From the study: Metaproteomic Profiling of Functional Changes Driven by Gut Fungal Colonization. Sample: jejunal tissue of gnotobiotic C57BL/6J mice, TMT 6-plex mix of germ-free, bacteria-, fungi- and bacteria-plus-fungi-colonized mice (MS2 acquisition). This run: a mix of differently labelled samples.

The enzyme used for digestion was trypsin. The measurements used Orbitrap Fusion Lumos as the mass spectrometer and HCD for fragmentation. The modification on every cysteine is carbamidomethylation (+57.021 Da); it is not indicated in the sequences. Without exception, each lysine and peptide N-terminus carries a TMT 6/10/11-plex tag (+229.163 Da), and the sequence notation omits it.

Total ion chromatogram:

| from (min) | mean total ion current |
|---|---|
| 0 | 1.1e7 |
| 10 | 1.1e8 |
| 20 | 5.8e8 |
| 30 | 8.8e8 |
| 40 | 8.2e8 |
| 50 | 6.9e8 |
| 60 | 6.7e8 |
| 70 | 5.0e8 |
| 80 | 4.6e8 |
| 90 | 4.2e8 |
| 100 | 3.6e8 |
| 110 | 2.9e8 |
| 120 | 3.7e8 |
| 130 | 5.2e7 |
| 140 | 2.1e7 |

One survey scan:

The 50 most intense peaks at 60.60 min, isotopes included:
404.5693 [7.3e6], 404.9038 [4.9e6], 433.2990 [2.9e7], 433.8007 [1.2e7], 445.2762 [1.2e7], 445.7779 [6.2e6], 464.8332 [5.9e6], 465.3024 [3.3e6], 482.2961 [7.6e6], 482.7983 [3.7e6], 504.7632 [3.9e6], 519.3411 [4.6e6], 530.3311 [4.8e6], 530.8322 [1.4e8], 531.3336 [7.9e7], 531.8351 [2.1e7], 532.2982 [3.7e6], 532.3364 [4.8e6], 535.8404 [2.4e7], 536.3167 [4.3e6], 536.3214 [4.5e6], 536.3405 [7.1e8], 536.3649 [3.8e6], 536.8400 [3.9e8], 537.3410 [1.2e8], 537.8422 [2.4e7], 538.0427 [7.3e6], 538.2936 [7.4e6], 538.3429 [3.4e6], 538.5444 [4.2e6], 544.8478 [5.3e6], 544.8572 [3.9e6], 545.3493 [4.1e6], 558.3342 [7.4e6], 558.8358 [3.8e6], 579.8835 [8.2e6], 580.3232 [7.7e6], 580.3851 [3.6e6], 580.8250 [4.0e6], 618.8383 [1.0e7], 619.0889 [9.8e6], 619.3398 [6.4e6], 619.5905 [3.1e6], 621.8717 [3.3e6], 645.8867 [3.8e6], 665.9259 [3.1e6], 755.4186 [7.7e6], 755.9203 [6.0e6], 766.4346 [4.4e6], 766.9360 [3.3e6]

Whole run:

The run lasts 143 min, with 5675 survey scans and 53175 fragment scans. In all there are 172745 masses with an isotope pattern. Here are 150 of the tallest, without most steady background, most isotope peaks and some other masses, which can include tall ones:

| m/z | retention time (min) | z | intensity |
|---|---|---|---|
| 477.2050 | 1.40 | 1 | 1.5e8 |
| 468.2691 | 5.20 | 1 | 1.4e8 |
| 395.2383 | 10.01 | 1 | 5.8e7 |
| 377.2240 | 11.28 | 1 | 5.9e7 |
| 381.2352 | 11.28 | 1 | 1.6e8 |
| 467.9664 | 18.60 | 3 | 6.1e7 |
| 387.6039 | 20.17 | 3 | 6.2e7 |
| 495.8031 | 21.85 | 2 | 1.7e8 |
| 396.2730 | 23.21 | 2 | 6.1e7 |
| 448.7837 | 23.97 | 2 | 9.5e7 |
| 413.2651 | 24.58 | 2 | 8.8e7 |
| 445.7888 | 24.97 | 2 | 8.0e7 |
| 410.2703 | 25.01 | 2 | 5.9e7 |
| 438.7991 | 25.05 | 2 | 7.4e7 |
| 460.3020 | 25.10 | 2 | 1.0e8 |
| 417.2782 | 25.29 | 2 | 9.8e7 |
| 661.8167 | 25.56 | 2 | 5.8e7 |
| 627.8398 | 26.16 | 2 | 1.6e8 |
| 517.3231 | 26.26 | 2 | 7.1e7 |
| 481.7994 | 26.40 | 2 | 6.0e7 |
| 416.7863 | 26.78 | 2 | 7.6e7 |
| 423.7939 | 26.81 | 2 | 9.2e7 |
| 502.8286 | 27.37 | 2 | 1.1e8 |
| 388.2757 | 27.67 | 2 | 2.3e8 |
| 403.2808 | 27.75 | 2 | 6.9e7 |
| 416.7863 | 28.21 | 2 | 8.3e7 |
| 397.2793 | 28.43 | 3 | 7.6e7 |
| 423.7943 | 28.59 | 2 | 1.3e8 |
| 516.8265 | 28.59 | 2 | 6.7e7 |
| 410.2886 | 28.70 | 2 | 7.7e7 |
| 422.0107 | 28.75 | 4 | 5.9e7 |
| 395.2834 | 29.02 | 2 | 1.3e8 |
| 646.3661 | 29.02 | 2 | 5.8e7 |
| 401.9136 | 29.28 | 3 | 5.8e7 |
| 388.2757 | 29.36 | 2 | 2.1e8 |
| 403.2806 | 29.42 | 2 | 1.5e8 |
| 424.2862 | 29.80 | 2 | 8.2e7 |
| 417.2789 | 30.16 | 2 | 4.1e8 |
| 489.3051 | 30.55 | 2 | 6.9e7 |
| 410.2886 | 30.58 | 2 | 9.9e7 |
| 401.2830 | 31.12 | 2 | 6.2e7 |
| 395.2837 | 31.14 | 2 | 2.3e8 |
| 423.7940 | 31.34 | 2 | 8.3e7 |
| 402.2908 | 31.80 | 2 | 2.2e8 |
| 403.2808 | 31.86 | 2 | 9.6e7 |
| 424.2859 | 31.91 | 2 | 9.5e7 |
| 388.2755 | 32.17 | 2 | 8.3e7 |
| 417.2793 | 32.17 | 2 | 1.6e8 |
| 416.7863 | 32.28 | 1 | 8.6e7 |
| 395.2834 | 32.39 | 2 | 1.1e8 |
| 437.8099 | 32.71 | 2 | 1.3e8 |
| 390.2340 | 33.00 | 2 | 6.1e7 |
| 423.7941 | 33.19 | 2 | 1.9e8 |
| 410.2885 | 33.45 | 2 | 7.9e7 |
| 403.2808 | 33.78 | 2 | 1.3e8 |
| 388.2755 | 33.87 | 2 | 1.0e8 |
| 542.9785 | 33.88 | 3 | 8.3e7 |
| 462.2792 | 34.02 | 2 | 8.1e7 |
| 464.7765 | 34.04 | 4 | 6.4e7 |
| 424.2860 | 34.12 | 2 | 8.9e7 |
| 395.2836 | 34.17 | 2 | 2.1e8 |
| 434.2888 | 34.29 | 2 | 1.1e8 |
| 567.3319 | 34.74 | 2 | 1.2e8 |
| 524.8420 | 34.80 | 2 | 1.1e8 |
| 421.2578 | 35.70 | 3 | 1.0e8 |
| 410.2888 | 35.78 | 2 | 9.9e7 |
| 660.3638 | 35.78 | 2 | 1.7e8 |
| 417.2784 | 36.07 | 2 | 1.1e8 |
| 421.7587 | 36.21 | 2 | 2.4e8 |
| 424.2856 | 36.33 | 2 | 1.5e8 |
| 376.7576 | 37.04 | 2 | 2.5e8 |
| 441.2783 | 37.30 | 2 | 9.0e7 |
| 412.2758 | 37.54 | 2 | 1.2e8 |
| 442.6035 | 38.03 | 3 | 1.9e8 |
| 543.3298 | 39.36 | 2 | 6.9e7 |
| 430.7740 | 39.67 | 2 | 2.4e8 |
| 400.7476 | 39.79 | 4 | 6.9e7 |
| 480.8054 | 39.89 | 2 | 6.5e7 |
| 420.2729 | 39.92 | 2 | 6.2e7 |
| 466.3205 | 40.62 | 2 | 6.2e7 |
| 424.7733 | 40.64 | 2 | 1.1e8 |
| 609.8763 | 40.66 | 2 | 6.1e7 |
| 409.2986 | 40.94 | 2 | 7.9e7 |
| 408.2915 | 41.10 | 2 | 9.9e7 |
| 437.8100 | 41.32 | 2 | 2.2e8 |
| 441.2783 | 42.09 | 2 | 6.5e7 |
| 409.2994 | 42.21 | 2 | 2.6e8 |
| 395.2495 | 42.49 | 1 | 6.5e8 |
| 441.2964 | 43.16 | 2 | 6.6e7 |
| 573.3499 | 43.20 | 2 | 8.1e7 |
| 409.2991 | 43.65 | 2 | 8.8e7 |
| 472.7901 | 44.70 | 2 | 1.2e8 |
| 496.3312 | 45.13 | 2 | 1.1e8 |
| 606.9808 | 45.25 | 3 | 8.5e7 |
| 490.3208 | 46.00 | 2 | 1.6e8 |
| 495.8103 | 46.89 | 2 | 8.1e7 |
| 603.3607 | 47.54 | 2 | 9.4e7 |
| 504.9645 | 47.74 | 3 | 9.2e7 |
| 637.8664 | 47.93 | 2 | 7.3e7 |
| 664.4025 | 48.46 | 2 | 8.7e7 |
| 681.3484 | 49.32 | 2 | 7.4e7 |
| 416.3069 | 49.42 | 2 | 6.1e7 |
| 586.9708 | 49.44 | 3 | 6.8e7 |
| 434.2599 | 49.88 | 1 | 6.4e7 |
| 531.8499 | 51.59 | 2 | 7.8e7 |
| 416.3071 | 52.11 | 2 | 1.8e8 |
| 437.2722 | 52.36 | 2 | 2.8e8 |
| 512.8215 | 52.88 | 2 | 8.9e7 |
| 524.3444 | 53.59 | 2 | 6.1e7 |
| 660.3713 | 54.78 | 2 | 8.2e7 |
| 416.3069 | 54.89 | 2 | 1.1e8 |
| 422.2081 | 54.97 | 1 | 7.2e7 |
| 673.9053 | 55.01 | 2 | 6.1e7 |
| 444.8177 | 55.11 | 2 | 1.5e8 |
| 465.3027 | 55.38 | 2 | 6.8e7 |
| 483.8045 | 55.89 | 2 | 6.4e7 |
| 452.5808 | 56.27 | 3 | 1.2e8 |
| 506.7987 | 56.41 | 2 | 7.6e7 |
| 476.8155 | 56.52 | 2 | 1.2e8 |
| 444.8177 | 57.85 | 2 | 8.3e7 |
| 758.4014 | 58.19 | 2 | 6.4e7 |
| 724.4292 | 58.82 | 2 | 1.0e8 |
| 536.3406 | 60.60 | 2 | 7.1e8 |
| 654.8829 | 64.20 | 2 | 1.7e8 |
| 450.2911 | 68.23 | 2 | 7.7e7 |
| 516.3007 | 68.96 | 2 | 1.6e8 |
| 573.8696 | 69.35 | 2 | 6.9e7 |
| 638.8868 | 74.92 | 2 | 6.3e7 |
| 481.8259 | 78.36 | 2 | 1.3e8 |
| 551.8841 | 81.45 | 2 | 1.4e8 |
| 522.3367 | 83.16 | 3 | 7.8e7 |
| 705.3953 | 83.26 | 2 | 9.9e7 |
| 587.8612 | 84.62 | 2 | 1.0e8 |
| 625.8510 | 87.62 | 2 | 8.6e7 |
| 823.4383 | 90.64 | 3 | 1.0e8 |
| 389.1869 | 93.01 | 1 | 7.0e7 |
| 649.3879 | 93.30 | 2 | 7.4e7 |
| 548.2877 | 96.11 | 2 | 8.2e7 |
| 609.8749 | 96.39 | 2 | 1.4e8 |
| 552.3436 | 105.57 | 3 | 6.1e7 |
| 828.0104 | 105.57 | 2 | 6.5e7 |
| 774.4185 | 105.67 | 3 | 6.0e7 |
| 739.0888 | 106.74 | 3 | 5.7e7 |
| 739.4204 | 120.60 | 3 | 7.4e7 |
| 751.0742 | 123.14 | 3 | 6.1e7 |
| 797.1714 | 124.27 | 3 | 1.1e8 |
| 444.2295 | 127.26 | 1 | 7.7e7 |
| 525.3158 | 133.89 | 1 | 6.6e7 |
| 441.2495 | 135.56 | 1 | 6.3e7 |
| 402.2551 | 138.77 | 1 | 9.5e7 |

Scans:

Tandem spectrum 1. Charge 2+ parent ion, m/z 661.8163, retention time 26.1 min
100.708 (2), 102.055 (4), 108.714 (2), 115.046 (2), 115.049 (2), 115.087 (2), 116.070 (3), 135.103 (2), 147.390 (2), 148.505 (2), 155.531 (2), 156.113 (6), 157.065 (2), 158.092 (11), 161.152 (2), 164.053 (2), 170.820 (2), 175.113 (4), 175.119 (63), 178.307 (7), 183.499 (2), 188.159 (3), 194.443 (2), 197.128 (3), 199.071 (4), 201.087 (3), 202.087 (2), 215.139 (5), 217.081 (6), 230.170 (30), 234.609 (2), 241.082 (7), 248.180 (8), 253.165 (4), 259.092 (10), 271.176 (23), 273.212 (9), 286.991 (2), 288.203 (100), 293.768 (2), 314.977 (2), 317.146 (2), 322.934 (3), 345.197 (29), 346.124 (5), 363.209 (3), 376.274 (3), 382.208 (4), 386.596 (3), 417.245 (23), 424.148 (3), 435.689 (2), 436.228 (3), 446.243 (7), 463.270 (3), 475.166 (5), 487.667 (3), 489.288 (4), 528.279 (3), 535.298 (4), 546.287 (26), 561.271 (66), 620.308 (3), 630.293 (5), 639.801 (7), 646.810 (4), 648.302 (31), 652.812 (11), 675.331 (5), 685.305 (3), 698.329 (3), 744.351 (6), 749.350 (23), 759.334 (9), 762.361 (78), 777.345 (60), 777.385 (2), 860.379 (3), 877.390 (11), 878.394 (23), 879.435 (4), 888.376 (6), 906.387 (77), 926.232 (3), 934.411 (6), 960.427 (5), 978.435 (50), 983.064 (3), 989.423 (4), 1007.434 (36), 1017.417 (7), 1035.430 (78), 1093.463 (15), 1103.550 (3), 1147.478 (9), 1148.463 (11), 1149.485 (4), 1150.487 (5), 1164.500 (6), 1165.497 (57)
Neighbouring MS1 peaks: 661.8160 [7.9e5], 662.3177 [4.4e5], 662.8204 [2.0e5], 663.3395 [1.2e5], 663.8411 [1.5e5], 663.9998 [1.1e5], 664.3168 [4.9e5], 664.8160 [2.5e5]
What each peak is: y1 at 175.119, y2 at 288.203, y3 at 417.245, y4 at 546.287, y5 at 675.331, y6 at 762.361, y7 at 877.390, y8 at 978.435, b1 at 345.197, b2 at 446.243, b3 at 561.271, b4 at 648.302, b5 at 777.345, b6 at 906.387, b7 at 1035.430, y1-NH3 at 158.092, y2-NH3 at 271.176, y4-H2O at 528.279, y6-H2O at 744.351, y8-H2O at 960.427, b4-H2O at 630.293, b5-H2O at 759.334, b6-H2O at 888.376, b7-H2O at 1017.417, a4 at 620.308, a5 at 749.350, a6 at 878.394, a7 at 1007.434, p-H2O++ at 652.812, int TD-H2O at 199.071, int TD at 217.081, int EE-H2O at 241.082, int EE at 259.092, int SEE at 346.124, int SEEE at 475.166, imm(E) at 102.055, intact tag at 230.170
Rank 1: DTDSEEEIR
Conf.: confident, 99%
Runners-up: none close
Protein: Calmodulin-1 (Calm1, P0DP26) (or a close relative)

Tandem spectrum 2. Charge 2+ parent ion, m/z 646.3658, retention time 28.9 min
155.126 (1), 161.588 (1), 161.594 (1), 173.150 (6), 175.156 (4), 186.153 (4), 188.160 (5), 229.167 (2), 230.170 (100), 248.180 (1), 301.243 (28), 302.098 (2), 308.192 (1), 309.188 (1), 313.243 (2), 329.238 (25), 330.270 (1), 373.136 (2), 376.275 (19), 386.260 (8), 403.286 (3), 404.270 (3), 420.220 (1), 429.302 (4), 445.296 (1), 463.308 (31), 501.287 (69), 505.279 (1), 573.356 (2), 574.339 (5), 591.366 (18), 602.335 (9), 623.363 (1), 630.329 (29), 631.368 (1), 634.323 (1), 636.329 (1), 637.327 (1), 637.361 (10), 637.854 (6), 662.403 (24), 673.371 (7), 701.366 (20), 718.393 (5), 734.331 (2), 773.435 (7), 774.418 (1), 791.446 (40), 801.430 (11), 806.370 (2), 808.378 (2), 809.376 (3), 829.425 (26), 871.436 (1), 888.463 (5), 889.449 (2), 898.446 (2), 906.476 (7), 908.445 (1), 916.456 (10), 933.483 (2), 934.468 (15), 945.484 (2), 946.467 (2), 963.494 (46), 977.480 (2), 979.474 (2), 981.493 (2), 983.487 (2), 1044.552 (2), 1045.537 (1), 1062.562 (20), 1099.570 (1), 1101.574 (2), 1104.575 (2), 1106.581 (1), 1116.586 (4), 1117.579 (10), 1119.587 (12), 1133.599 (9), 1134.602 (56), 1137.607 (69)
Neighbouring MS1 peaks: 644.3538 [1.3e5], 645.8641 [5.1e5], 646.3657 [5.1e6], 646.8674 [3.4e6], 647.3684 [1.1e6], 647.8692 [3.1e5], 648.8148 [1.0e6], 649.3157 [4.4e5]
What each peak is: y1 at 376.275, y2 at 463.308, y3 at 591.366, y4 at 662.403, y5 at 791.446, y6 at 906.476, y7 at 963.494, b1 at 329.238, b2 at 386.260, b3 at 501.287, b4 at 630.329, b5 at 701.366, b6 at 829.425, b7 at 916.456, y2-H2O at 445.296, y3-H2O at 573.356, y3-NH3 at 574.339, y5-H2O at 773.435, y5-NH3 at 774.418, y6-H2O at 888.463, y6-NH3 at 889.449, y7-H2O at 945.484, y7-NH3 at 946.467, b7-H2O at 898.446, a1 at 301.243, a4 at 602.335, a5 at 673.371, a6 at 801.430, p-H2O++ at 637.361, p-NH3++ at 637.854, int GDE at 302.098, int GDEA at 373.136, intact tag at 230.170
Rank 1: VGDEAQSK
Conf.: confident, 99%
Runners-up: none close
Protein: Actin, cytoplasmic 1 (Actb, P60710) (or a close relative)

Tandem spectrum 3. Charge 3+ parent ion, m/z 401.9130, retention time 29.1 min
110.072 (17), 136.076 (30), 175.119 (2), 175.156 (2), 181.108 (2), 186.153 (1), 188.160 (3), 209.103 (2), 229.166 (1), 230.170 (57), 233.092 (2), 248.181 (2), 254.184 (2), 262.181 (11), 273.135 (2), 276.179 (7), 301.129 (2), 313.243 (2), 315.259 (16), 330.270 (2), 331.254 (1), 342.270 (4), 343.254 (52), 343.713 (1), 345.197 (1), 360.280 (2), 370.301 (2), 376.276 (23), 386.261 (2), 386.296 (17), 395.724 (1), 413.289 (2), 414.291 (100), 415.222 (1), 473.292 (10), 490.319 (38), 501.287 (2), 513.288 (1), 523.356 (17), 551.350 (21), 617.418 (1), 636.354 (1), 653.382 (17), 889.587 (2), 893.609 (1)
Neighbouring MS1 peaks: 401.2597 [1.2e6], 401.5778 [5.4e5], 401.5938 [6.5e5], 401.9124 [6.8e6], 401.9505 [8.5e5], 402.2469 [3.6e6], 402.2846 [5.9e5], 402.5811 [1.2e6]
What each peak is: y1 at 376.276, y2 at 490.319, y5++ at 395.724, b2 at 414.291, y2-NH3 at 473.292, a2 at 386.296, int GWG at 301.129, intact tag at 230.170
Rank 1: AIGWGNK
Conf.: likely, 80%
Runners-up: IAGWGNK (unlikely, 5%)
Protein: Metaxin-2 (Mtx2, O88441), if the peptide is right

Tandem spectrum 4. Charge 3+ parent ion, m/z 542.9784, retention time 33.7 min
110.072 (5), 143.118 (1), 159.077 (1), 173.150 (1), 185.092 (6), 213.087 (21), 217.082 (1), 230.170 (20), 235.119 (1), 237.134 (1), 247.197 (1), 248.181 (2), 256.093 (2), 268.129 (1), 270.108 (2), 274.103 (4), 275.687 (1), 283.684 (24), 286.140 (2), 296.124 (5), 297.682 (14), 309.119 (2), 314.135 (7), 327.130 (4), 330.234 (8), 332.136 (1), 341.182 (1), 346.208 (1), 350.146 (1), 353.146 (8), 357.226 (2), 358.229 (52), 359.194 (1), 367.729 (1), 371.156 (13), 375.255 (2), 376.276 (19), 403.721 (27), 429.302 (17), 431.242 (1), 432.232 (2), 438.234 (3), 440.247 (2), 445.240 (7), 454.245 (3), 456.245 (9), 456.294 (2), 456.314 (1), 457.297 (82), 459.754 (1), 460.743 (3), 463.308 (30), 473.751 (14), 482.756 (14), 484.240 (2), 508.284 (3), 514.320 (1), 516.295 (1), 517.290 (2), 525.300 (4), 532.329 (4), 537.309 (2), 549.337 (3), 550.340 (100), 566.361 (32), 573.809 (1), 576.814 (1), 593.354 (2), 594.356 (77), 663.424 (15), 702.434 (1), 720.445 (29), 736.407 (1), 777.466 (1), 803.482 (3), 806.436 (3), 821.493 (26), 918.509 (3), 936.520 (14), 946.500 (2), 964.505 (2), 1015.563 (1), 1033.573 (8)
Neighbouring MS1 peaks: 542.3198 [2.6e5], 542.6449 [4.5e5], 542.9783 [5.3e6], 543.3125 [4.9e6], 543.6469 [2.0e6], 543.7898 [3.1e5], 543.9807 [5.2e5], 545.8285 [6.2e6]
What each peak is: y1 at 376.276, y2 at 463.308, y3 at 550.340, y4 at 663.424, y5 at 720.445, y6 at 821.493, y7 at 936.520, y8 at 1033.573, y8++ at 517.290, b1 at 358.229, b2 at 457.297, b3 at 594.356, b3++ at 297.682, b4++ at 346.208, b5 at 806.436, b5++ at 403.721, b6++ at 454.245, b7 at 964.505, b7++ at 482.756, y3-H2O at 532.329, y5-H2O at 702.434, y6-H2O at 803.482, y7-H2O at 918.509, y7-H2O++ at 459.754, y8-H2O at 1015.563, y8-H2O++ at 508.284, y9-H2O++ at 576.814, b6-H2O++ at 445.240, b7-H2O at 946.500, b7-H2O++ at 473.751, b9-H2O++ at 573.809, a1 at 330.234, a2 at 429.302, a3 at 566.361, int TG at 159.077, int PD-CO at 185.092, int PD at 213.087, int DT at 217.082, int HP at 235.119, int VH at 237.134, int DTG-H2O at 256.093, int DTG at 274.103, int PDT-H2O at 296.124, int PDT at 314.135, int HPD at 350.146, int TGIS at 359.194, int PDTG at 371.156, int PDTGI at 484.240, imm(H) at 110.072, intact tag at 230.170
Rank 1: QVHPDTGISSK
Conf.: confident, 99%
Runners-up: none close
Protein: Histone H2B type 1-C/E/G (H2bc4, Q6ZWY9) (or a close relative)

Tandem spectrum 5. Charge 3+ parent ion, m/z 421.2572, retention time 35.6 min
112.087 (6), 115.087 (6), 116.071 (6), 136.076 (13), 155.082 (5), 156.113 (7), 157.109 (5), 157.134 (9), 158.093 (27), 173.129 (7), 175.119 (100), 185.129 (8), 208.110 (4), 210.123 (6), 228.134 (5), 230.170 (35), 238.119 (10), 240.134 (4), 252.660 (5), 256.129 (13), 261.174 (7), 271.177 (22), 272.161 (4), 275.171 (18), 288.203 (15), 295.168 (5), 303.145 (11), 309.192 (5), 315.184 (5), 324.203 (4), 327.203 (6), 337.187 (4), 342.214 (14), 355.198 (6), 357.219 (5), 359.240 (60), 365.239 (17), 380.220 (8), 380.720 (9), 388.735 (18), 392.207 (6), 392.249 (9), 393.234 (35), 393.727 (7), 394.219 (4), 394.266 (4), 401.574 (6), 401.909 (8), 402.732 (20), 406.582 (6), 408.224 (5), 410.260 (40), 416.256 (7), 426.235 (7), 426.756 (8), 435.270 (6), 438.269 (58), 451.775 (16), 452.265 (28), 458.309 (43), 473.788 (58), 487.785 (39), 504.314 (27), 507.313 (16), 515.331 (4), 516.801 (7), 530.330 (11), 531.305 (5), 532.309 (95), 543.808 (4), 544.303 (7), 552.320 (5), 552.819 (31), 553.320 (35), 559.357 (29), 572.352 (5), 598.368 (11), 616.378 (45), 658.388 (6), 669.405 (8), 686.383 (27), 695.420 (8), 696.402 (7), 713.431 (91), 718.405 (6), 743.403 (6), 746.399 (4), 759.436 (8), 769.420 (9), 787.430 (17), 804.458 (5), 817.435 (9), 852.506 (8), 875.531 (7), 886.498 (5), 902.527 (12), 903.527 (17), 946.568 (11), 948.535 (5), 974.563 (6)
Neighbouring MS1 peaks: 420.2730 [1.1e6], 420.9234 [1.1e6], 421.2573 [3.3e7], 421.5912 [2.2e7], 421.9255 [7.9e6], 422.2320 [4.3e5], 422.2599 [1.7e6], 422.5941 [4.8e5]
What each peak is: y1 at 175.119, y2 at 288.203, y3 at 359.240, y4 at 458.309, y5 at 559.357, y6 at 616.378, y7 at 713.431, y7++ at 357.219, y8++ at 435.270, b1 at 393.234, b2++ at 275.171, b5 at 804.458, b5++ at 402.732, b6 at 903.527, b6++ at 452.265, b7 at 974.563, b7++ at 487.785, y1-H2O at 157.109, y1-NH3 at 158.093, y2-NH3 at 271.177, y3-NH3 at 342.214, y6-H2O at 598.368, y7-H2O at 695.420, y7-NH3 at 696.402, y8-NH3 at 852.506, y8-NH3++ at 426.756, b2-NH3 at 532.309, b3-NH3++ at 315.184, b4-NH3 at 686.383, b5-NH3 at 787.430, b5-H2O++ at 393.727, b5-NH3++ at 394.219, b6-NH3 at 886.498, a1 at 365.239, a6 at 875.531, a7 at 946.568, int PG at 155.082, int AL-CO at 157.134, int AL at 185.129, int PGT-H2O at 238.119, int PGT at 256.129, int TVA at 272.161, int PGTV at 355.198, int PGTVA at 426.235, imm(R-NH3) at 112.087, imm(Y) at 136.076, intact tag at 230.170
Rank 1: YRPGTVALR
Conf.: confident, 99%
Runners-up: none close
Protein: Histone H3.3 (H3-3a, P84244) (or a close relative)

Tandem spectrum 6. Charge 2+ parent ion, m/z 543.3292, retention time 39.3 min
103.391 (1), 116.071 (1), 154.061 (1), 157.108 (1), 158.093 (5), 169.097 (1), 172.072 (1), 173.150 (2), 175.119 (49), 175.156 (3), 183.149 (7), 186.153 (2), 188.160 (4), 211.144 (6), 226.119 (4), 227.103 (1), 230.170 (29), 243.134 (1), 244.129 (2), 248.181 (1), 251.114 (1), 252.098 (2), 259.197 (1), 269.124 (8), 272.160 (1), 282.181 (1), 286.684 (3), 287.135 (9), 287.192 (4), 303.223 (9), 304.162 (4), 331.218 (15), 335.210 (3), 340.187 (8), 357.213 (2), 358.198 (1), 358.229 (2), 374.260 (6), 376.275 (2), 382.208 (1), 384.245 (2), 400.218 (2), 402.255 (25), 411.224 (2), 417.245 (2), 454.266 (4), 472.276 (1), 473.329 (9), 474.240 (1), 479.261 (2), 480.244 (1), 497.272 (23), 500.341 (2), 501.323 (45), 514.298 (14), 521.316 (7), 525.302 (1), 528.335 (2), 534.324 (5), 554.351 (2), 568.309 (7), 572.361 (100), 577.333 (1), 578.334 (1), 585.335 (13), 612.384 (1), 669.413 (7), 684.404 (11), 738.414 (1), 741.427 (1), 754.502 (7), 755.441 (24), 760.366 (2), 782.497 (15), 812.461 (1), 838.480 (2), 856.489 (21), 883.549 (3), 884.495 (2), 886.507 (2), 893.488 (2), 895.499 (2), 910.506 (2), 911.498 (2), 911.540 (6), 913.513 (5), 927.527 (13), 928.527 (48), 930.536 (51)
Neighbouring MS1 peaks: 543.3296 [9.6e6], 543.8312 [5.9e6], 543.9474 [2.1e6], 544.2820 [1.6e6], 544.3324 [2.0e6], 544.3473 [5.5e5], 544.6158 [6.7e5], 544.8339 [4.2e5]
What each peak is: y1 at 175.119, y2 at 304.162, y3 at 417.245, y4 at 514.298, y5 at 585.335, y6 at 684.404, y7 at 755.441, b1 at 331.218, b2 at 402.255, b3 at 501.323, b4 at 572.361, b5 at 669.413, b6 at 782.497, b7 at 911.540, y1-H2O at 157.108, y1-NH3 at 158.093, y2-NH3 at 287.135, y3-NH3 at 400.218, y4-NH3 at 497.272, y5-NH3 at 568.309, y7-NH3 at 738.414, b2-H2O at 384.245, b4-H2O at 554.351, a1 at 303.223, a2 at 374.260, a3 at 473.329, a6 at 754.502, a7 at 883.549, p-H2O++ at 534.324, int AP at 169.097, int PI-CO at 183.149, int PI at 211.144, int IE at 243.134, int API at 282.181, int PIE at 340.187, int APIE at 411.224, intact tag at 230.170
Rank 1: TAVAPIER
Conf.: confident, 99%
Runners-up: none close
Protein: ADP/ATP translocase 2 (Slc25a5, P51881) (or a close relative)

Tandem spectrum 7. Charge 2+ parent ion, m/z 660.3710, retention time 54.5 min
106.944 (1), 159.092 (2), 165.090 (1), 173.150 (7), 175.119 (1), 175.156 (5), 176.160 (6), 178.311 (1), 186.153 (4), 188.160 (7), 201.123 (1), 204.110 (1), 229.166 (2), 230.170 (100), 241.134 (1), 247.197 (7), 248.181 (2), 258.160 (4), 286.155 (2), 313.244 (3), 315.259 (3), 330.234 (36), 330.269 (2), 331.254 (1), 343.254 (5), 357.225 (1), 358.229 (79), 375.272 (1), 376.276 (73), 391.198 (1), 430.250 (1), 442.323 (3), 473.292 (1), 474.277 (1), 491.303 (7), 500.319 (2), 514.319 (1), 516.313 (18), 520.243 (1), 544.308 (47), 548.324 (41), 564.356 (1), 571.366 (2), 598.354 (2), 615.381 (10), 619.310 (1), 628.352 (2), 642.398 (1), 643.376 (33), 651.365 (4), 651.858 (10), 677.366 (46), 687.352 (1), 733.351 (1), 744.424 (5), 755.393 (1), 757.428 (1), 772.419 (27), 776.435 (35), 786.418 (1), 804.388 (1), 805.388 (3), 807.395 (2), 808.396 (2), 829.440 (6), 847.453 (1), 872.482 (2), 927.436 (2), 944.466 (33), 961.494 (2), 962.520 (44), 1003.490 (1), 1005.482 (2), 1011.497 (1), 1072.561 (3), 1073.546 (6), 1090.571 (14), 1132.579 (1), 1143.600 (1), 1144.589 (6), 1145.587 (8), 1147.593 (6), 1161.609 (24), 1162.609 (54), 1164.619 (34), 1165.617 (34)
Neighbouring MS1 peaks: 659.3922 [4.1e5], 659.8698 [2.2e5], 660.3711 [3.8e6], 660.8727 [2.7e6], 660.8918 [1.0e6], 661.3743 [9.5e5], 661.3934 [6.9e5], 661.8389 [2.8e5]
What each peak is: y1 at 376.276, y2 at 491.303, y3 at 548.324, y4 at 677.366, y5 at 776.435, y6 at 962.520, b1 at 358.229, b2 at 544.308, b3 at 643.376, b4 at 772.419, b5 at 829.440, b6 at 944.466, y2-H2O at 473.292, y2-NH3 at 474.277, b4-NH3 at 755.393, b6-NH3 at 927.436, a1 at 330.234, a2 at 516.313, a3 at 615.381, a4 at 744.424, p-H2O++ at 651.365, p-NH3++ at 651.858, int WV-CO at 258.160, int WV at 286.155, imm(W) at 159.092, intact tag at 230.170
Rank 1: QWVEGDK
Conf.: confident, 99%
Runners-up: none close
Protein: Retinol-binding protein 2 (Rbp2, Q08652)

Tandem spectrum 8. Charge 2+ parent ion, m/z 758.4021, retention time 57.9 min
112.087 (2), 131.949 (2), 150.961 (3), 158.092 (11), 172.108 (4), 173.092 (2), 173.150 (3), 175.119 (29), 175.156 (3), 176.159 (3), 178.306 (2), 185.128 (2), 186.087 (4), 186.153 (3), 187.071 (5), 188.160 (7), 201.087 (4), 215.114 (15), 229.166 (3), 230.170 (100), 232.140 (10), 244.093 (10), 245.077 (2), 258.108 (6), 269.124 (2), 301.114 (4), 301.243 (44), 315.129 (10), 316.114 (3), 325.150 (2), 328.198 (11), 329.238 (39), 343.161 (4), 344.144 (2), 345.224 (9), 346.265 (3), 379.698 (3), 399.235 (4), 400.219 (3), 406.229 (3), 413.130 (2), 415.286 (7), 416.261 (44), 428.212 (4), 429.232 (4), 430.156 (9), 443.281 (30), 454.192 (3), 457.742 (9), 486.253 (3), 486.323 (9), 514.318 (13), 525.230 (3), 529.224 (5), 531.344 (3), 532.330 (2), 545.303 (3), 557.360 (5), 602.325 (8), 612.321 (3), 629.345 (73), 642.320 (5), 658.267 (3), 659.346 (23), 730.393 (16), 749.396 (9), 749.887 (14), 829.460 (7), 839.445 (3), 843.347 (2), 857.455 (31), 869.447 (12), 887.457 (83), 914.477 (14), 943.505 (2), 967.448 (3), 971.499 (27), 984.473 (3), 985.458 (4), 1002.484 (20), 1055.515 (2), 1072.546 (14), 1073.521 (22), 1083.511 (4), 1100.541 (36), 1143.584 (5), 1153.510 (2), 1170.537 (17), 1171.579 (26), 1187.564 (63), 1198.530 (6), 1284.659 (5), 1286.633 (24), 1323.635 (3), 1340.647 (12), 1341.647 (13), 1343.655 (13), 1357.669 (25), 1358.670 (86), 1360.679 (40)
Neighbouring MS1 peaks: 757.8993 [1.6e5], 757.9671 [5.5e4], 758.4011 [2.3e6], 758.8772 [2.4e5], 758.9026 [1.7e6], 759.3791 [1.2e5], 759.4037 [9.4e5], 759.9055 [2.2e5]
What each peak is: y1 at 175.119, y2 at 232.140, y3 at 345.224, y4 at 416.261, y5 at 545.303, y6 at 602.325, y7 at 659.346, y9 at 887.457, y10 at 1002.484, y11 at 1073.521, y12 at 1187.564, b1 at 329.238, b2 at 443.281, b3 at 514.318, b4 at 629.345, b6 at 857.455, b7 at 914.477, b8 at 971.499, b9 at 1100.541, b10 at 1171.579, b11 at 1284.659, y1-NH3 at 158.092, y2-NH3 at 215.114, y3-NH3 at 328.198, y4-NH3 at 399.235, y7-NH3 at 642.320, y9-H2O at 869.447, y10-H2O at 984.473, y10-NH3 at 985.458, y11-H2O at 1055.515, y12-NH3 at 1170.537, b4-NH3 at 612.321, b6-H2O at 839.445, b9-NH3 at 1083.511, a1 at 301.243, a2 at 415.286, a3 at 486.323, a6 at 829.460, a8 at 943.505, a9 at 1072.546, a10 at 1143.584, p-H2O++ at 749.396, p-NH3++ at 749.887, int EA-CO at 173.092, int AL at 185.128, int NA at 186.087, int AD at 187.071, int EA at 201.087, int GGE at 244.093, int DE at 245.077, int GEA at 258.108, int NAD at 301.114, int GGEA at 315.129, int ADE at 316.114, int EVGG at 343.161, int DEV at 344.144, int NADE at 430.156, imm(R-NH3) at 112.087, intact tag at 230.170
Rank 1: VNADEVGGEALGR
Conf.: confident, 99%
Runners-up: none close
Protein: Beta-globin (Hbb-bs, A8DUK4)

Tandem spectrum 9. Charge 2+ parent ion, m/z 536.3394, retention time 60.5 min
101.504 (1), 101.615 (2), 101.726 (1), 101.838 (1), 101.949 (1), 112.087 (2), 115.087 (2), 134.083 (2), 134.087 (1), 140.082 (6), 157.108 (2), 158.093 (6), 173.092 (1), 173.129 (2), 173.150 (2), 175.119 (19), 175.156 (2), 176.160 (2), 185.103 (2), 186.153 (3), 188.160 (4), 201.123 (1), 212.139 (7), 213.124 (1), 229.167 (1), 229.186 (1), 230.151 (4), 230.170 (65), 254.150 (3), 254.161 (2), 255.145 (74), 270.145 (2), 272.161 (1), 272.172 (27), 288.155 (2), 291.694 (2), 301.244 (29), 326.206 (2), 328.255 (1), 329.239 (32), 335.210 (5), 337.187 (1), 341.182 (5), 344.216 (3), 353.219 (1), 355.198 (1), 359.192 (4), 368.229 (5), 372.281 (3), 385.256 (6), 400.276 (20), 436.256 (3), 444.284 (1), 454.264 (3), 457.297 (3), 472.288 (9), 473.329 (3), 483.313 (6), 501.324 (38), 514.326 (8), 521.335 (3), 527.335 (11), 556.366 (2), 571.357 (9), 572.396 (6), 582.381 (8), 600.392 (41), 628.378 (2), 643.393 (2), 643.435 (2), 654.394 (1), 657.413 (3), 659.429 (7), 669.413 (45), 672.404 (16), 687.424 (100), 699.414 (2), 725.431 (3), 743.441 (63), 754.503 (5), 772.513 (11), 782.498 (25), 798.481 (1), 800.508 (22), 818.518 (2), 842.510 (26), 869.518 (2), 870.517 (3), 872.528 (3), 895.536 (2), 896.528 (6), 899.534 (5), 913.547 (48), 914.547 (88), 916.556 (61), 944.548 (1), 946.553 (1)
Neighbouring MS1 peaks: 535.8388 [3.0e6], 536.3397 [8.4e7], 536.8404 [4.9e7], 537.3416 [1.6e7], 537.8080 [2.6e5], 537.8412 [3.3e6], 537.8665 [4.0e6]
What each peak is: y1 at 175.119, y2 at 272.172, y3 at 385.256, y4 at 472.288, y5 at 571.357, y6 at 672.404, y7 at 743.441, b1 at 329.239, b2 at 400.276, b3 at 501.324, b4 at 600.392, b5 at 687.424, b6 at 800.508, y1-H2O at 157.108, y1-NH3 at 158.093, y2-H2O at 254.161, y2-NH3 at 255.145, y3-NH3 at 368.229, y6-H2O at 654.394, y7-H2O at 725.431, b3-H2O at 483.313, b4-H2O at 582.381, b5-H2O at 669.413, b6-H2O at 782.498, a1 at 301.244, a2 at 372.281, a3 at 473.329, a4 at 572.396, a5 at 659.429, a6 at 772.513, p-H2O++ at 527.335, int AT at 173.092, int TV-CO at 173.129, int TV at 201.123, int ATV-H2O at 254.150, int TVS-H2O at 270.145, int ATV at 272.161, int TVS at 288.155, int ATVS at 359.192, imm(R-NH3) at 112.087, intact tag at 230.170
Rank 1: VATVSLPR
Conf.: confident, 99%
Runners-up: none close
Protein: Trypsin (P00761, Sus scrofa), a common contaminant

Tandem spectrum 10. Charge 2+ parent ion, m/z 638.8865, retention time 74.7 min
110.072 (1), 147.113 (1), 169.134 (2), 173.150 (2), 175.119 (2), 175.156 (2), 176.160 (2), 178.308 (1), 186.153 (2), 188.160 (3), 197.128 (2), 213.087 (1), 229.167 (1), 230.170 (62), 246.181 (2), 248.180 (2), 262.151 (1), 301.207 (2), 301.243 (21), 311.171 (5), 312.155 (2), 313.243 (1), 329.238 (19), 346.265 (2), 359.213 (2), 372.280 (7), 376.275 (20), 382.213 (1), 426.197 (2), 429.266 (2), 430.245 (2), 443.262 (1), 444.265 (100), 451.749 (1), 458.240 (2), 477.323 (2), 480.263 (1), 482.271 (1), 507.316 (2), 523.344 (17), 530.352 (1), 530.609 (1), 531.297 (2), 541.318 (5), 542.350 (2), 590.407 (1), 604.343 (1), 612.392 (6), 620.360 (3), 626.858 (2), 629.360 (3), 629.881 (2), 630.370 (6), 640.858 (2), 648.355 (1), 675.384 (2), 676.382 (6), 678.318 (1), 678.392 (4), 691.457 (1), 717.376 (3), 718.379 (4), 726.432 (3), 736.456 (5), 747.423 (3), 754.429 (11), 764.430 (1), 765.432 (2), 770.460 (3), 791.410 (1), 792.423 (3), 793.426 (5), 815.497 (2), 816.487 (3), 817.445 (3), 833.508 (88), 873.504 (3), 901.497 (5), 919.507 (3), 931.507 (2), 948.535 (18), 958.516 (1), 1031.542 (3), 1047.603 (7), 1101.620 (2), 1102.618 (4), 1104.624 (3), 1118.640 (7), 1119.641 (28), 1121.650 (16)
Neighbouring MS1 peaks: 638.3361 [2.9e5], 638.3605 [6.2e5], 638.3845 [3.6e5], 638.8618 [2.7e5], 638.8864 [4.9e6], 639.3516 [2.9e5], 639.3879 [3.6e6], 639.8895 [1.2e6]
What each peak is: y1 at 376.275, y2 at 523.344, y4 at 736.456, y5 at 833.508, y6 at 948.535, b1 at 329.238, b2 at 444.265, b3 at 541.318, b5 at 754.429, b6 at 901.497, y3-NH3 at 620.360, y5-NH3 at 816.487, y6-NH3 at 931.507, a1 at 301.243, a5 at 726.432, a6 at 873.504, p-H2O++ at 629.881, p-NH3++ at 630.370, int PV-CO at 169.134, int PV at 197.128, int DP at 213.087, int PVN at 311.171, int DPV at 312.155, int DPVN at 426.197, int PVNF at 458.240, intact tag at 230.170
Rank 1: VDPVNFK
Conf.: probable, 85%
Runners-up: none close
Protein: Alpha globin 1 (Hba-a1, Q91VB8) (or a close relative)

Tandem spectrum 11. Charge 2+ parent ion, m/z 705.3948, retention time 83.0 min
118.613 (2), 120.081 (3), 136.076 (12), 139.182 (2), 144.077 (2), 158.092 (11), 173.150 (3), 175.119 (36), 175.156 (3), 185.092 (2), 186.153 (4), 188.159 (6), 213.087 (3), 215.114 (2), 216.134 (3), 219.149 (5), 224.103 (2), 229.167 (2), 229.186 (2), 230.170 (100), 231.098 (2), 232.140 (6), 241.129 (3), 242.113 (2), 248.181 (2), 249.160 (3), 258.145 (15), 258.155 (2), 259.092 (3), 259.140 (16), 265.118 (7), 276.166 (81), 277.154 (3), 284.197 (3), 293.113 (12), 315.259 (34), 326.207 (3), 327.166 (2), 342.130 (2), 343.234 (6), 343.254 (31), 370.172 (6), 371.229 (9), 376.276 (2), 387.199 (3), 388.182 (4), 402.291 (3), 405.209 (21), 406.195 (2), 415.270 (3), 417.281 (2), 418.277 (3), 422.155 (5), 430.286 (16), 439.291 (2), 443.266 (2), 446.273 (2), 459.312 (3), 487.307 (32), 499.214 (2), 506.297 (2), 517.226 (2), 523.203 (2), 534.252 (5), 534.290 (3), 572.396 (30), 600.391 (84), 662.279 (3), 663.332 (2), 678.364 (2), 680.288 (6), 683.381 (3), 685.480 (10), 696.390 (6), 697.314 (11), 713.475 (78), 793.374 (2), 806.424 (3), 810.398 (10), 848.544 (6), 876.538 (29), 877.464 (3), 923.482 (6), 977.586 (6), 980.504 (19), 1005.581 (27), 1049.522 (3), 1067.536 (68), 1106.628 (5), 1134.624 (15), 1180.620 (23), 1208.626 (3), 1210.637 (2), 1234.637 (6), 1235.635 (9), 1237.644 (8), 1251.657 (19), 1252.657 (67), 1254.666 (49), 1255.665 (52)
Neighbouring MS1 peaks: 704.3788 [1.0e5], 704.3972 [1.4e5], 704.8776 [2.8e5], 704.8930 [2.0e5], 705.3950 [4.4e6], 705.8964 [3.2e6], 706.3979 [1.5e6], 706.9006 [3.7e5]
What each peak is: y1 at 175.119, y2 at 276.166, y3 at 405.209, y4 at 534.252, y5 at 697.314, y6 at 810.398, y7 at 923.482, y8 at 980.504, y9 at 1067.536, b1 at 343.254, b2 at 430.286, b3 at 487.307, b4 at 600.391, b5 at 713.475, b6 at 876.538, b7 at 1005.581, b8 at 1134.624, y1-NH3 at 158.092, y2-H2O at 258.155, y2-NH3 at 259.140, y3-H2O at 387.199, y3-NH3 at 388.182, y4-NH3 at 517.226, y5-NH3 at 680.288, y6-NH3 at 793.374, y9-H2O at 1049.522, a1 at 315.259, a2 at 402.291, a3 at 459.312, a4 at 572.396, a5 at 685.480, a6 at 848.544, a7 at 977.586, a8 at 1106.628, p-H2O++ at 696.390, int ET-H2O at 213.087, int ET at 231.098, int IY-CO at 249.160, int SGL at 258.145, int EE at 259.092, int YE-CO at 265.118, int IY at 277.154, int GLI at 284.197, int YE at 293.113, int SGLI at 371.229, int IYE at 406.195, int YEE at 422.155, int YEET at 523.203, imm(Y) at 136.076, intact tag at 230.170
Rank 1: ISGLIYEETR
Conf.: confident, 99%
Runners-up: none close
Protein: Histone H4 (H4c1, P62806)

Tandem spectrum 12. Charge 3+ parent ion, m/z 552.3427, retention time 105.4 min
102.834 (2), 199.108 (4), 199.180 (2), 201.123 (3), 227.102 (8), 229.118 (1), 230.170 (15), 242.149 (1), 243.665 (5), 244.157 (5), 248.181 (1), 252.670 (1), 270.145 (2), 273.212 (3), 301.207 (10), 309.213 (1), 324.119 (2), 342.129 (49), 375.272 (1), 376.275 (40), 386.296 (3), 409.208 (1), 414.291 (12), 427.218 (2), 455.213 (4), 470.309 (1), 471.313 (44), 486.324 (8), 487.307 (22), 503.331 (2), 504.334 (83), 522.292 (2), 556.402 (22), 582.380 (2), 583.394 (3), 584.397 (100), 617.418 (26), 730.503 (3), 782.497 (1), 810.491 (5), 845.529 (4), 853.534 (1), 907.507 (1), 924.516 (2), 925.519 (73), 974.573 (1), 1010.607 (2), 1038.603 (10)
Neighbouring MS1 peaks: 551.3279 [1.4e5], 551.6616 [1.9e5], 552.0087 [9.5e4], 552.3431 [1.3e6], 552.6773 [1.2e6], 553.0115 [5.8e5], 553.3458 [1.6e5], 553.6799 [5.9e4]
What each peak is: y1 at 376.275, y2 at 504.334, y2++ at 252.670, y3 at 617.418, y3++ at 309.213, y4 at 730.503, y5 at 845.529, y6 at 974.573, b1 at 301.207, b2 at 414.291, b3 at 471.313, b4 at 584.397, b6 at 810.491, b7 at 925.519, b8 at 1038.603, y2-H2O at 486.324, y2-NH3 at 487.307, y2-NH3++ at 244.157, b7-H2O at 907.507, a1 at 273.212, a2 at 386.296, a4 at 556.402, a6 at 782.497, a8 at 1010.607, int PE-CO at 199.108, int DL-CO at 201.123, int PE at 227.102, int DL at 229.118, int IQ at 242.149, int PED-H2O at 324.119, int PED at 342.129, int LPED at 455.213, intact tag at 230.170
Rank 1: AIGLPEDLIQK
Conf.: confident, 99%
Runners-up: none close
Protein: Fatty acid-binding protein, liver (Fabp1, P12710)

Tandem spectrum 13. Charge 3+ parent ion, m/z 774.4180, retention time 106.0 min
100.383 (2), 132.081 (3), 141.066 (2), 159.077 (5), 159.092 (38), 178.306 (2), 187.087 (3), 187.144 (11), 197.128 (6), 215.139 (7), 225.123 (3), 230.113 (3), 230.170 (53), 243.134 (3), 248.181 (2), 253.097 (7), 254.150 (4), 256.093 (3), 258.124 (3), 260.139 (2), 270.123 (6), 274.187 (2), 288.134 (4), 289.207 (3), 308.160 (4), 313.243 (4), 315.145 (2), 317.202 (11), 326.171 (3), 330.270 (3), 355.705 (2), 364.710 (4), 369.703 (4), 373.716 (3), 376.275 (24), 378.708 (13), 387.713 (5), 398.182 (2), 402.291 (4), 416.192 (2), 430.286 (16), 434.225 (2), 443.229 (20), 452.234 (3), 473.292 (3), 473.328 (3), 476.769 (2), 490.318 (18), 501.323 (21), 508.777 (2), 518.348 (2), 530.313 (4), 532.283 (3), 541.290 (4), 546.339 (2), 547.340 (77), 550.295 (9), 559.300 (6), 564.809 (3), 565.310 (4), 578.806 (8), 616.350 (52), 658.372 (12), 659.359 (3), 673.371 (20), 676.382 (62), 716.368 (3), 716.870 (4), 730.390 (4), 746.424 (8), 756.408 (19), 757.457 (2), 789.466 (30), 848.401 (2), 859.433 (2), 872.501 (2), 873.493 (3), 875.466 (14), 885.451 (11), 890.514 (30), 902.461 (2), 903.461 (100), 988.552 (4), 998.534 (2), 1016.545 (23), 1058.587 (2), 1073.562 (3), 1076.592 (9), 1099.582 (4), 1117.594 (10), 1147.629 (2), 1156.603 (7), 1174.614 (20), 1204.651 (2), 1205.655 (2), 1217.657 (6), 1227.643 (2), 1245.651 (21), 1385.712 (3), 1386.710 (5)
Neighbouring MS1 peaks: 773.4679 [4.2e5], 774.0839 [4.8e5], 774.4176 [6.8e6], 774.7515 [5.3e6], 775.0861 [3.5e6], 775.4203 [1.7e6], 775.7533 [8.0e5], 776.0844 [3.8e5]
What each peak is: y1 at 376.275, y2 at 490.318, y3 at 547.340, y4 at 676.382, y5 at 789.466, y6 at 890.514, y7 at 1076.592, y8 at 1147.629, y9 at 1204.651, b1 at 317.202, b2 at 430.286, b3 at 501.323, b4 at 616.350, b5 at 673.371, b7 at 903.461, b8 at 1016.545, b9 at 1117.594, b10 at 1174.614, b11 at 1245.651, y2-NH3 at 473.292, y3-NH3 at 530.313, y4-H2O at 658.372, y4-NH3 at 659.359, y6-H2O at 872.501, y6-NH3 at 873.493, y7-H2O at 1058.587, y8-H2O++ at 565.310, b6-H2O at 756.408, b7-H2O at 885.451, b8-H2O at 998.534, b9-H2O at 1099.582, b10-H2O at 1156.603, b11-H2O at 1227.643, a1 at 289.207, a2 at 402.291, a3 at 473.328, a7 at 875.466, a8 at 988.552, a11 at 1217.657, int GT-H2O at 141.066, int GT at 159.077, int LT-CO at 187.144, int LT-H2O at 197.128, int LT at 215.139, int EL-H2O at 225.123, int TGA at 230.113, int EL at 243.134, int AW at 258.124, int WT-CO at 260.139, int WT-H2O at 270.123, int WT at 288.134, int GAW at 315.145, int TGAW at 416.192, imm(W) at 159.092, intact tag at 230.170, y9 isotope at 1205.655
Rank 1: SLADGTELTGAWTIEGNK
Conf.: confident, 99%
Runners-up: none close
Protein: Fatty acid-binding protein, intestinal (Fabp2, P55050)

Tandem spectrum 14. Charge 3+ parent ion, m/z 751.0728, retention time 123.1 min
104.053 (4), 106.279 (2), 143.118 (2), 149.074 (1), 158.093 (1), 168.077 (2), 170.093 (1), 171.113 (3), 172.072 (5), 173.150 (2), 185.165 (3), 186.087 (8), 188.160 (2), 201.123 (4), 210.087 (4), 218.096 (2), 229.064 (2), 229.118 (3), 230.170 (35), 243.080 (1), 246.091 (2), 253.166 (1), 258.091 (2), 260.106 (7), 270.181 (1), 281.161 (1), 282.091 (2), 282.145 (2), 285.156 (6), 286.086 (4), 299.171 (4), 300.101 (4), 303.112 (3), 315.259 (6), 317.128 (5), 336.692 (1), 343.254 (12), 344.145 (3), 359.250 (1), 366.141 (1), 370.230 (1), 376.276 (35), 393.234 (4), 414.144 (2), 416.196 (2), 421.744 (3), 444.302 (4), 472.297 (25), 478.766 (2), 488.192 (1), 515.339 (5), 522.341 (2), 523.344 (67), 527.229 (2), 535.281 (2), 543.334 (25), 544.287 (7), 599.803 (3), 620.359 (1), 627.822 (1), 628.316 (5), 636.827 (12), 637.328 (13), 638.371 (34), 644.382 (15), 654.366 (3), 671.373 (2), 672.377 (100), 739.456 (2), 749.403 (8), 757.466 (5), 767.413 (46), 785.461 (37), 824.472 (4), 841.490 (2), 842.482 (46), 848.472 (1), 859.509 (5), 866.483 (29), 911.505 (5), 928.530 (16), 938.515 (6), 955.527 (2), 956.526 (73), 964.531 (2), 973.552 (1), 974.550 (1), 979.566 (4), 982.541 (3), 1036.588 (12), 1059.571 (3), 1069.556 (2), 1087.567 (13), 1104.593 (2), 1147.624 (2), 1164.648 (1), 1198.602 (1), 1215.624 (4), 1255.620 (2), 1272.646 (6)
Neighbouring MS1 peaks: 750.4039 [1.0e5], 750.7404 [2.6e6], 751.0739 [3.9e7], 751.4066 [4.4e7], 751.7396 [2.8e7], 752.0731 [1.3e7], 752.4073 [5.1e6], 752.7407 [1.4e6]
What each peak is: y1 at 376.276, y2 at 523.344, y3 at 638.371, y4 at 767.413, y5 at 866.483, y6 at 979.566, y7 at 1036.588, y8 at 1164.648, b1 at 343.254, b2 at 472.297, b3 at 543.334, b4 at 672.377, b5 at 785.461, b6 at 842.482, b7 at 956.526, b8 at 1087.567, b9 at 1215.624, b10 at 1272.646, y1-NH3 at 359.250, y3-H2O at 620.359, y4-H2O at 749.403, y5-H2O at 848.472, y8-NH3 at 1147.624, b4-H2O at 654.366, b6-H2O at 824.472, b7-H2O at 938.515, b8-H2O at 1069.556, b9-NH3 at 1198.602, b10-NH3 at 1255.620, a1 at 315.259, a2 at 444.302, a3 at 515.339, a4 at 644.382, a5 at 757.466, a7 at 928.530, a8 at 1059.571, int LG-CO at 143.118, int QG-CO at 158.093, int LG at 171.113, int GN at 172.072, int QG at 186.087, int VE-CO at 201.123, int NM-CO at 218.096, int VE at 229.118, int NM at 246.091, int MQ at 260.106, int GLV at 270.181, int LGN at 285.156, int QGL at 299.171, int GNM at 303.112, int MQG at 317.128, int VED at 344.145, int LGNM at 416.196, imm(M) at 104.053, intact tag at 230.170
Rank 1: LEAELGNMQGLVEDFK
Conf.: confident, 99%
Runners-up: none close
Protein: Keratin, type II cytoskeletal 8 (Krt8, P11679) (or a close relative)

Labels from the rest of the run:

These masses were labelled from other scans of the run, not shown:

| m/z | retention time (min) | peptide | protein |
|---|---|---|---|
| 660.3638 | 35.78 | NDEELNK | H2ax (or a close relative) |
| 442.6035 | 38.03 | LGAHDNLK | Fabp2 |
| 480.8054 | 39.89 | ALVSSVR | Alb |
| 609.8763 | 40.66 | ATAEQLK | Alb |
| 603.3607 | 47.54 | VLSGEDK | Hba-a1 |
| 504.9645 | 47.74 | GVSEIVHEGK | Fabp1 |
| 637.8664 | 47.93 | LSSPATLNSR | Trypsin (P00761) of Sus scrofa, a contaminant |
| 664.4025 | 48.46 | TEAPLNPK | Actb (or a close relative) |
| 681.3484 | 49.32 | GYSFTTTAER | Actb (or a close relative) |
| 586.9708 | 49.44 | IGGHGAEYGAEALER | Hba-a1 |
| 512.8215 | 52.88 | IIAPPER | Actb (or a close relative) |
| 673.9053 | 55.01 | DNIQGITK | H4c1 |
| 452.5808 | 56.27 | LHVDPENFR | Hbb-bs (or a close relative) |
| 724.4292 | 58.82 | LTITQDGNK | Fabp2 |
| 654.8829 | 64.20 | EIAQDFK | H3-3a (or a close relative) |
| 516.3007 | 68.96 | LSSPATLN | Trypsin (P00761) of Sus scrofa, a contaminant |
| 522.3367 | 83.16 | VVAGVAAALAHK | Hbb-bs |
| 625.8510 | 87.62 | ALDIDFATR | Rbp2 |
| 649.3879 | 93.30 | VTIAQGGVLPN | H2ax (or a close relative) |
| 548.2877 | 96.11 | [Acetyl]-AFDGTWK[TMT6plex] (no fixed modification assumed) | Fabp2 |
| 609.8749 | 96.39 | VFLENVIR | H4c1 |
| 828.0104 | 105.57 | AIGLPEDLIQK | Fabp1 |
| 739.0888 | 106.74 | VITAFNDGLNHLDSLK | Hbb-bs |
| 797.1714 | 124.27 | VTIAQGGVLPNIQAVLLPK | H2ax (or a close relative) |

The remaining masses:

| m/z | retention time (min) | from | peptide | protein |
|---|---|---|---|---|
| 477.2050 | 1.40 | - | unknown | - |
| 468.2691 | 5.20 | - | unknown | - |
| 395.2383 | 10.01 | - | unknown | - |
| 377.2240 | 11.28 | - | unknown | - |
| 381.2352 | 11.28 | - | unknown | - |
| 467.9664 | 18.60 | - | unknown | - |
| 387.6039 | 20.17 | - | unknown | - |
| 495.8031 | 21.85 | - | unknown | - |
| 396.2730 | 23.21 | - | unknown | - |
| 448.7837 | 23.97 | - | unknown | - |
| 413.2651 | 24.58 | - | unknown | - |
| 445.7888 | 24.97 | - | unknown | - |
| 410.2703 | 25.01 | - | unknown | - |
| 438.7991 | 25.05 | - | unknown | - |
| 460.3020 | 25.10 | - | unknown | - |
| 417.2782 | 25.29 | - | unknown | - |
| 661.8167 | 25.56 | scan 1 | DTDSEEEIR | Calm1 (or a close relative) |
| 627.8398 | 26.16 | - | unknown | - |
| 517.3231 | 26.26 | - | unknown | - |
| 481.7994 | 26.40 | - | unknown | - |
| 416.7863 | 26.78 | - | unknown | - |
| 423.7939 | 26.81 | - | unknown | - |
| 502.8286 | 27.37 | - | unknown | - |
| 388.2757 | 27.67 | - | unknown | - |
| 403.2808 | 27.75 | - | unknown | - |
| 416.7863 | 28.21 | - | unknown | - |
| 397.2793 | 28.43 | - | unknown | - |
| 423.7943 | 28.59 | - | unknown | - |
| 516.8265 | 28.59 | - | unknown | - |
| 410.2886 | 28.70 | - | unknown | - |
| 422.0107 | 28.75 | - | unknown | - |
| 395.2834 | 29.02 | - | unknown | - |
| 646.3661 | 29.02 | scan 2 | VGDEAQSK | Actb (or a close relative) |
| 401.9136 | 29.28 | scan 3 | AIGWGNK (uncertain) | Mtx2, if the peptide is right |
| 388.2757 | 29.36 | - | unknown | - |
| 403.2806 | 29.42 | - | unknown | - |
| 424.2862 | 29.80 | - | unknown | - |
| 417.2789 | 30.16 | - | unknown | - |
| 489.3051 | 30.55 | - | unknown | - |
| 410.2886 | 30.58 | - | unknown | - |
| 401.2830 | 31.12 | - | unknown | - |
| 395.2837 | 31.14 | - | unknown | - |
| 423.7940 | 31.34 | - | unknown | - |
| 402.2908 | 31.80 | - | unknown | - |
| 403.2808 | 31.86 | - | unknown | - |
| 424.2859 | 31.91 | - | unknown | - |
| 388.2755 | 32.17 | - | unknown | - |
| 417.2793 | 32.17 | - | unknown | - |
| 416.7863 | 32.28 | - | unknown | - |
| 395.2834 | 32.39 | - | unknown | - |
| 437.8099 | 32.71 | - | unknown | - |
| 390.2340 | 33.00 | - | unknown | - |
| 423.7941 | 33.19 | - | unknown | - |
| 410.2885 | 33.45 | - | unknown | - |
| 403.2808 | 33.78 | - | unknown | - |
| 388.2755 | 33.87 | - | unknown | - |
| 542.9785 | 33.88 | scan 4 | QVHPDTGISSK | H2bc4 (or a close relative) |
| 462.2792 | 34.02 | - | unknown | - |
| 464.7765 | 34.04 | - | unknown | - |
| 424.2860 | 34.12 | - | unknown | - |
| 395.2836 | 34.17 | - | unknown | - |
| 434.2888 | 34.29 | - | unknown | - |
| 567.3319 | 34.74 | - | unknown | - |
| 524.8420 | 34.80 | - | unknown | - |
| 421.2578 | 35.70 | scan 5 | YRPGTVALR | H3-3a (or a close relative) |
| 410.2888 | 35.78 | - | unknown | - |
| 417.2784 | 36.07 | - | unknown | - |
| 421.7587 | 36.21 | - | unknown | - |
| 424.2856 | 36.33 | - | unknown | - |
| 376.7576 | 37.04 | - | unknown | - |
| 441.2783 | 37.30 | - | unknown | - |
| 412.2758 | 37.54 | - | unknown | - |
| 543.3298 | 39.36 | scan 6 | TAVAPIER | Slc25a5 (or a close relative) |
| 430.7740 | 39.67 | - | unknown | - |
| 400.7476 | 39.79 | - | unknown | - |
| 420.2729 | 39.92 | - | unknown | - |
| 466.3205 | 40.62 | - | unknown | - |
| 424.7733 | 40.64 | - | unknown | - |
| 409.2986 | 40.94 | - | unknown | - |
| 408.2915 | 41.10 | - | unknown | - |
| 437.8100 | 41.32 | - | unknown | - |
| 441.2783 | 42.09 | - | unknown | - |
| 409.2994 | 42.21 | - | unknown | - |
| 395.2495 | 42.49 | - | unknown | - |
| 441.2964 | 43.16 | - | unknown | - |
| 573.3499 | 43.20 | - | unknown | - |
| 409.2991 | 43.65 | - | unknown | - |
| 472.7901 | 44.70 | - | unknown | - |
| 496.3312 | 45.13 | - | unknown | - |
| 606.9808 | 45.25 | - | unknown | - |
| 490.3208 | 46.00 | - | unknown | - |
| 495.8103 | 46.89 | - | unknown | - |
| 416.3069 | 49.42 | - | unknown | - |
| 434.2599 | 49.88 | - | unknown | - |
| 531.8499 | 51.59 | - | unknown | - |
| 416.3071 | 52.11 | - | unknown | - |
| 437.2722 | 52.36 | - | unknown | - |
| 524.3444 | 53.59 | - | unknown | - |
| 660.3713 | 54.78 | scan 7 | QWVEGDK | Rbp2 |
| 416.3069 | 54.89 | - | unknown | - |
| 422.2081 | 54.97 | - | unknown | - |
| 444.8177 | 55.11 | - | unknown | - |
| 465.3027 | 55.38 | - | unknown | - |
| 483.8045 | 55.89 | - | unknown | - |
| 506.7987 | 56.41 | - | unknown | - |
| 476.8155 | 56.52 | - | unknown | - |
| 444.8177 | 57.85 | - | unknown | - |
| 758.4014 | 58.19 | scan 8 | VNADEVGGEALGR | Hbb-bs |
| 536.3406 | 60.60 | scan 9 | VATVSLPR | Trypsin (P00761) of Sus scrofa, a contaminant |
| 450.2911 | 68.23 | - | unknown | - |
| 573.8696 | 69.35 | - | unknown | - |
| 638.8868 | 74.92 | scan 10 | VDPVNFK | Hba-a1 (or a close relative) |
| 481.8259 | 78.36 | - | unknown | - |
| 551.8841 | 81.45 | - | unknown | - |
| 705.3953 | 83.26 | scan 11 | ISGLIYEETR | H4c1 |
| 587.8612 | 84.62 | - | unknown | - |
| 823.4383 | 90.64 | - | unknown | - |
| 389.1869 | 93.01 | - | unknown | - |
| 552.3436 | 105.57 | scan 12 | AIGLPEDLIQK | Fabp1 |
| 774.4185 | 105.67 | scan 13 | SLADGTELTGAWTIEGNK | Fabp2 |
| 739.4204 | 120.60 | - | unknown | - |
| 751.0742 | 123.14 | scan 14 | LEAELGNMQGLVEDFK | Krt8 (or a close relative) |
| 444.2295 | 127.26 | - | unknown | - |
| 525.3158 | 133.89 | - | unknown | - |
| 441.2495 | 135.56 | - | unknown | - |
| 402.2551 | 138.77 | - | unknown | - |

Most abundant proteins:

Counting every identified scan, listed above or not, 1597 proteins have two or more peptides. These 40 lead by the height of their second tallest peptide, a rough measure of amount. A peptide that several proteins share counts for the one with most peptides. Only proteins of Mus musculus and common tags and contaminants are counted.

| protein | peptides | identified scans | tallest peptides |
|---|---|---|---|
| Trypsin (P00761, Sus scrofa), a common contaminant | 48 | 85 | 7.1e8 1.6e8 7.3e7 |
| Histone H3.3 (H3-3a, P84244) (or a close relative) | 14 | 17 | 1.7e8 1.4e8 1.0e8 |
| Histone H2AX (H2ax, P27661) | 20 | 29 | 1.7e8 1.1e8 7.4e7 |
| Fatty acid-binding protein, intestinal (Fabp2, P55050) | 27 | 63 | 1.9e8 1.0e8 8.2e7 |
| Histone H4 (H4c1, P62806) | 20 | 31 | 1.4e8 9.9e7 6.1e7 |
| Actin, cytoplasmic 1 (Actb, P60710) | 80 | 137 | 1.0e8 8.9e7 8.7e7 |
| Histone H2B type 1-C/E/G (H2bc4, Q6ZWY9) (or a close relative) | 23 | 33 | 1.2e8 8.3e7 5.6e7 |
| Retinol-binding protein 2 (Rbp2, Q08652) | 23 | 99 | 8.6e7 8.2e7 3.7e7 |
| Beta-globin (Hbb-bs, A8DUK4) | 44 | 73 | 1.2e8 7.8e7 6.5e7 |
| Alpha globin 1 (Hba-a1, Q91VB8) | 41 | 61 | 9.4e7 6.8e7 6.3e7 |
| Fatty acid-binding protein, liver (Fabp1, P12710) | 25 | 50 | 9.2e7 6.5e7 5.4e7 |
| Albumin (Alb, P07724) | 112 | 165 | 6.5e7 6.1e7 5.6e7 |
| ADP/ATP translocase 2 (Slc25a5, P51881) | 47 | 58 | 6.9e7 5.4e7 5.2e7 |
| Glyceraldehyde-3-phosphate dehydrogenase (Gapdh, P16858) | 59 | 85 | 5.7e7 5.3e7 4.7e7 |
| Fructose-bisphosphate aldolase B (Aldob, Q91Y97) | 62 | 87 | 5.5e7 5.0e7 3.4e7 |
| Malate dehydrogenase, mitochondrial (Mdh2, P08249) | 44 | 68 | 5.7e7 4.9e7 4.8e7 |
| Keratin, type II cytoskeletal 8 (Krt8, P11679) | 59 | 103 | 6.1e7 4.6e7 4.3e7 |
| Keratin, type I cytoskeletal 19 (Krt19, P19001) | 57 | 92 | 4.0e7 4.0e7 3.4e7 |
| Elongation factor 1-alpha 1 (Eef1a1, P10126) | 48 | 67 | 4.1e7 3.8e7 2.9e7 |
| Calmodulin-1 (Calm1, P0DP26) | 17 | 27 | 5.8e7 3.8e7 3.5e7 |
| Peroxiredoxin-1 (Prdx1, P35700) | 28 | 41 | 4.3e7 3.3e7 2.9e7 |
| Microsomal triglyceride transfer protein large subunit (Mttp, O08601) | 96 | 141 | 4.0e7 3.2e7 2.3e7 |
| Peptidyl-prolyl cis-trans isomerase A (Ppia, P17742) | 23 | 34 | 3.4e7 3.1e7 2.0e7 |
| Thymosin beta-4 (Tmsb4x, P20065) (or a close relative) | 2 | 2 | 4.7e7 3.0e7 |
| Creatine kinase U-type, mitochondrial (Ckmt1, P30275) | 42 | 68 | 3.9e7 2.9e7 2.8e7 |
| Thioredoxin (Txn, P10639) | 18 | 29 | 3.4e7 2.9e7 1.9e7 |
| Galectin-2 (Lgals2, Q9CQW5) | 20 | 27 | 3.8e7 2.7e7 1.8e7 |
| Histone H1.2 (H1-2, P15864) | 16 | 21 | 5.2e7 2.7e7 2.0e7 |
| Protein disulfide-isomerase (P4hb, P09103) | 60 | 86 | 3.4e7 2.6e7 2.4e7 |
| Malate dehydrogenase, cytoplasmic (Mdh1, P14152) | 34 | 47 | 3.4e7 2.5e7 2.3e7 |
| Ubiquitin-ribosomal protein eL40 fusion protein (Uba52, P62984) | 10 | 22 | 3.5e7 2.5e7 1.0e7 |
| L-lactate dehydrogenase A chain (Ldha, P06151) | 41 | 58 | 2.8e7 2.4e7 2.1e7 |
| Heat shock cognate 71 kDa protein (Hspa8, P63017) | 55 | 79 | 2.6e7 2.3e7 2.0e7 |
| Galectin-4 (Lgals4, Q8K419) | 40 | 52 | 2.5e7 2.3e7 2.0e7 |
| Isoform 2 of Tropomyosin beta chain (Tpm2, P58774-2) | 30 | 37 | 2.2e7 2.2e7 2.0e7 |
| Triosephosphate isomerase (Tpi1, P17751) | 34 | 54 | 2.2e7 2.1e7 2.0e7 |
| Alpha-enolase (Eno1, P17182) | 47 | 70 | 2.1e7 2.0e7 1.6e7 |
| Pancreatic alpha-amylase 2a5 (Amy2a5, P00688) | 62 | 84 | 2.5e7 1.8e7 1.6e7 |
| Aldehyde dehydrogenase 1A1 (Aldh1a1, P24549) | 45 | 60 | 2.5e7 1.8e7 8.9e6 |
| ATP synthase F(1) complex subunit alpha, mitochondrial (Atp5f1a, Q03265) | 40 | 54 | 2.2e7 1.8e7 1.8e7 |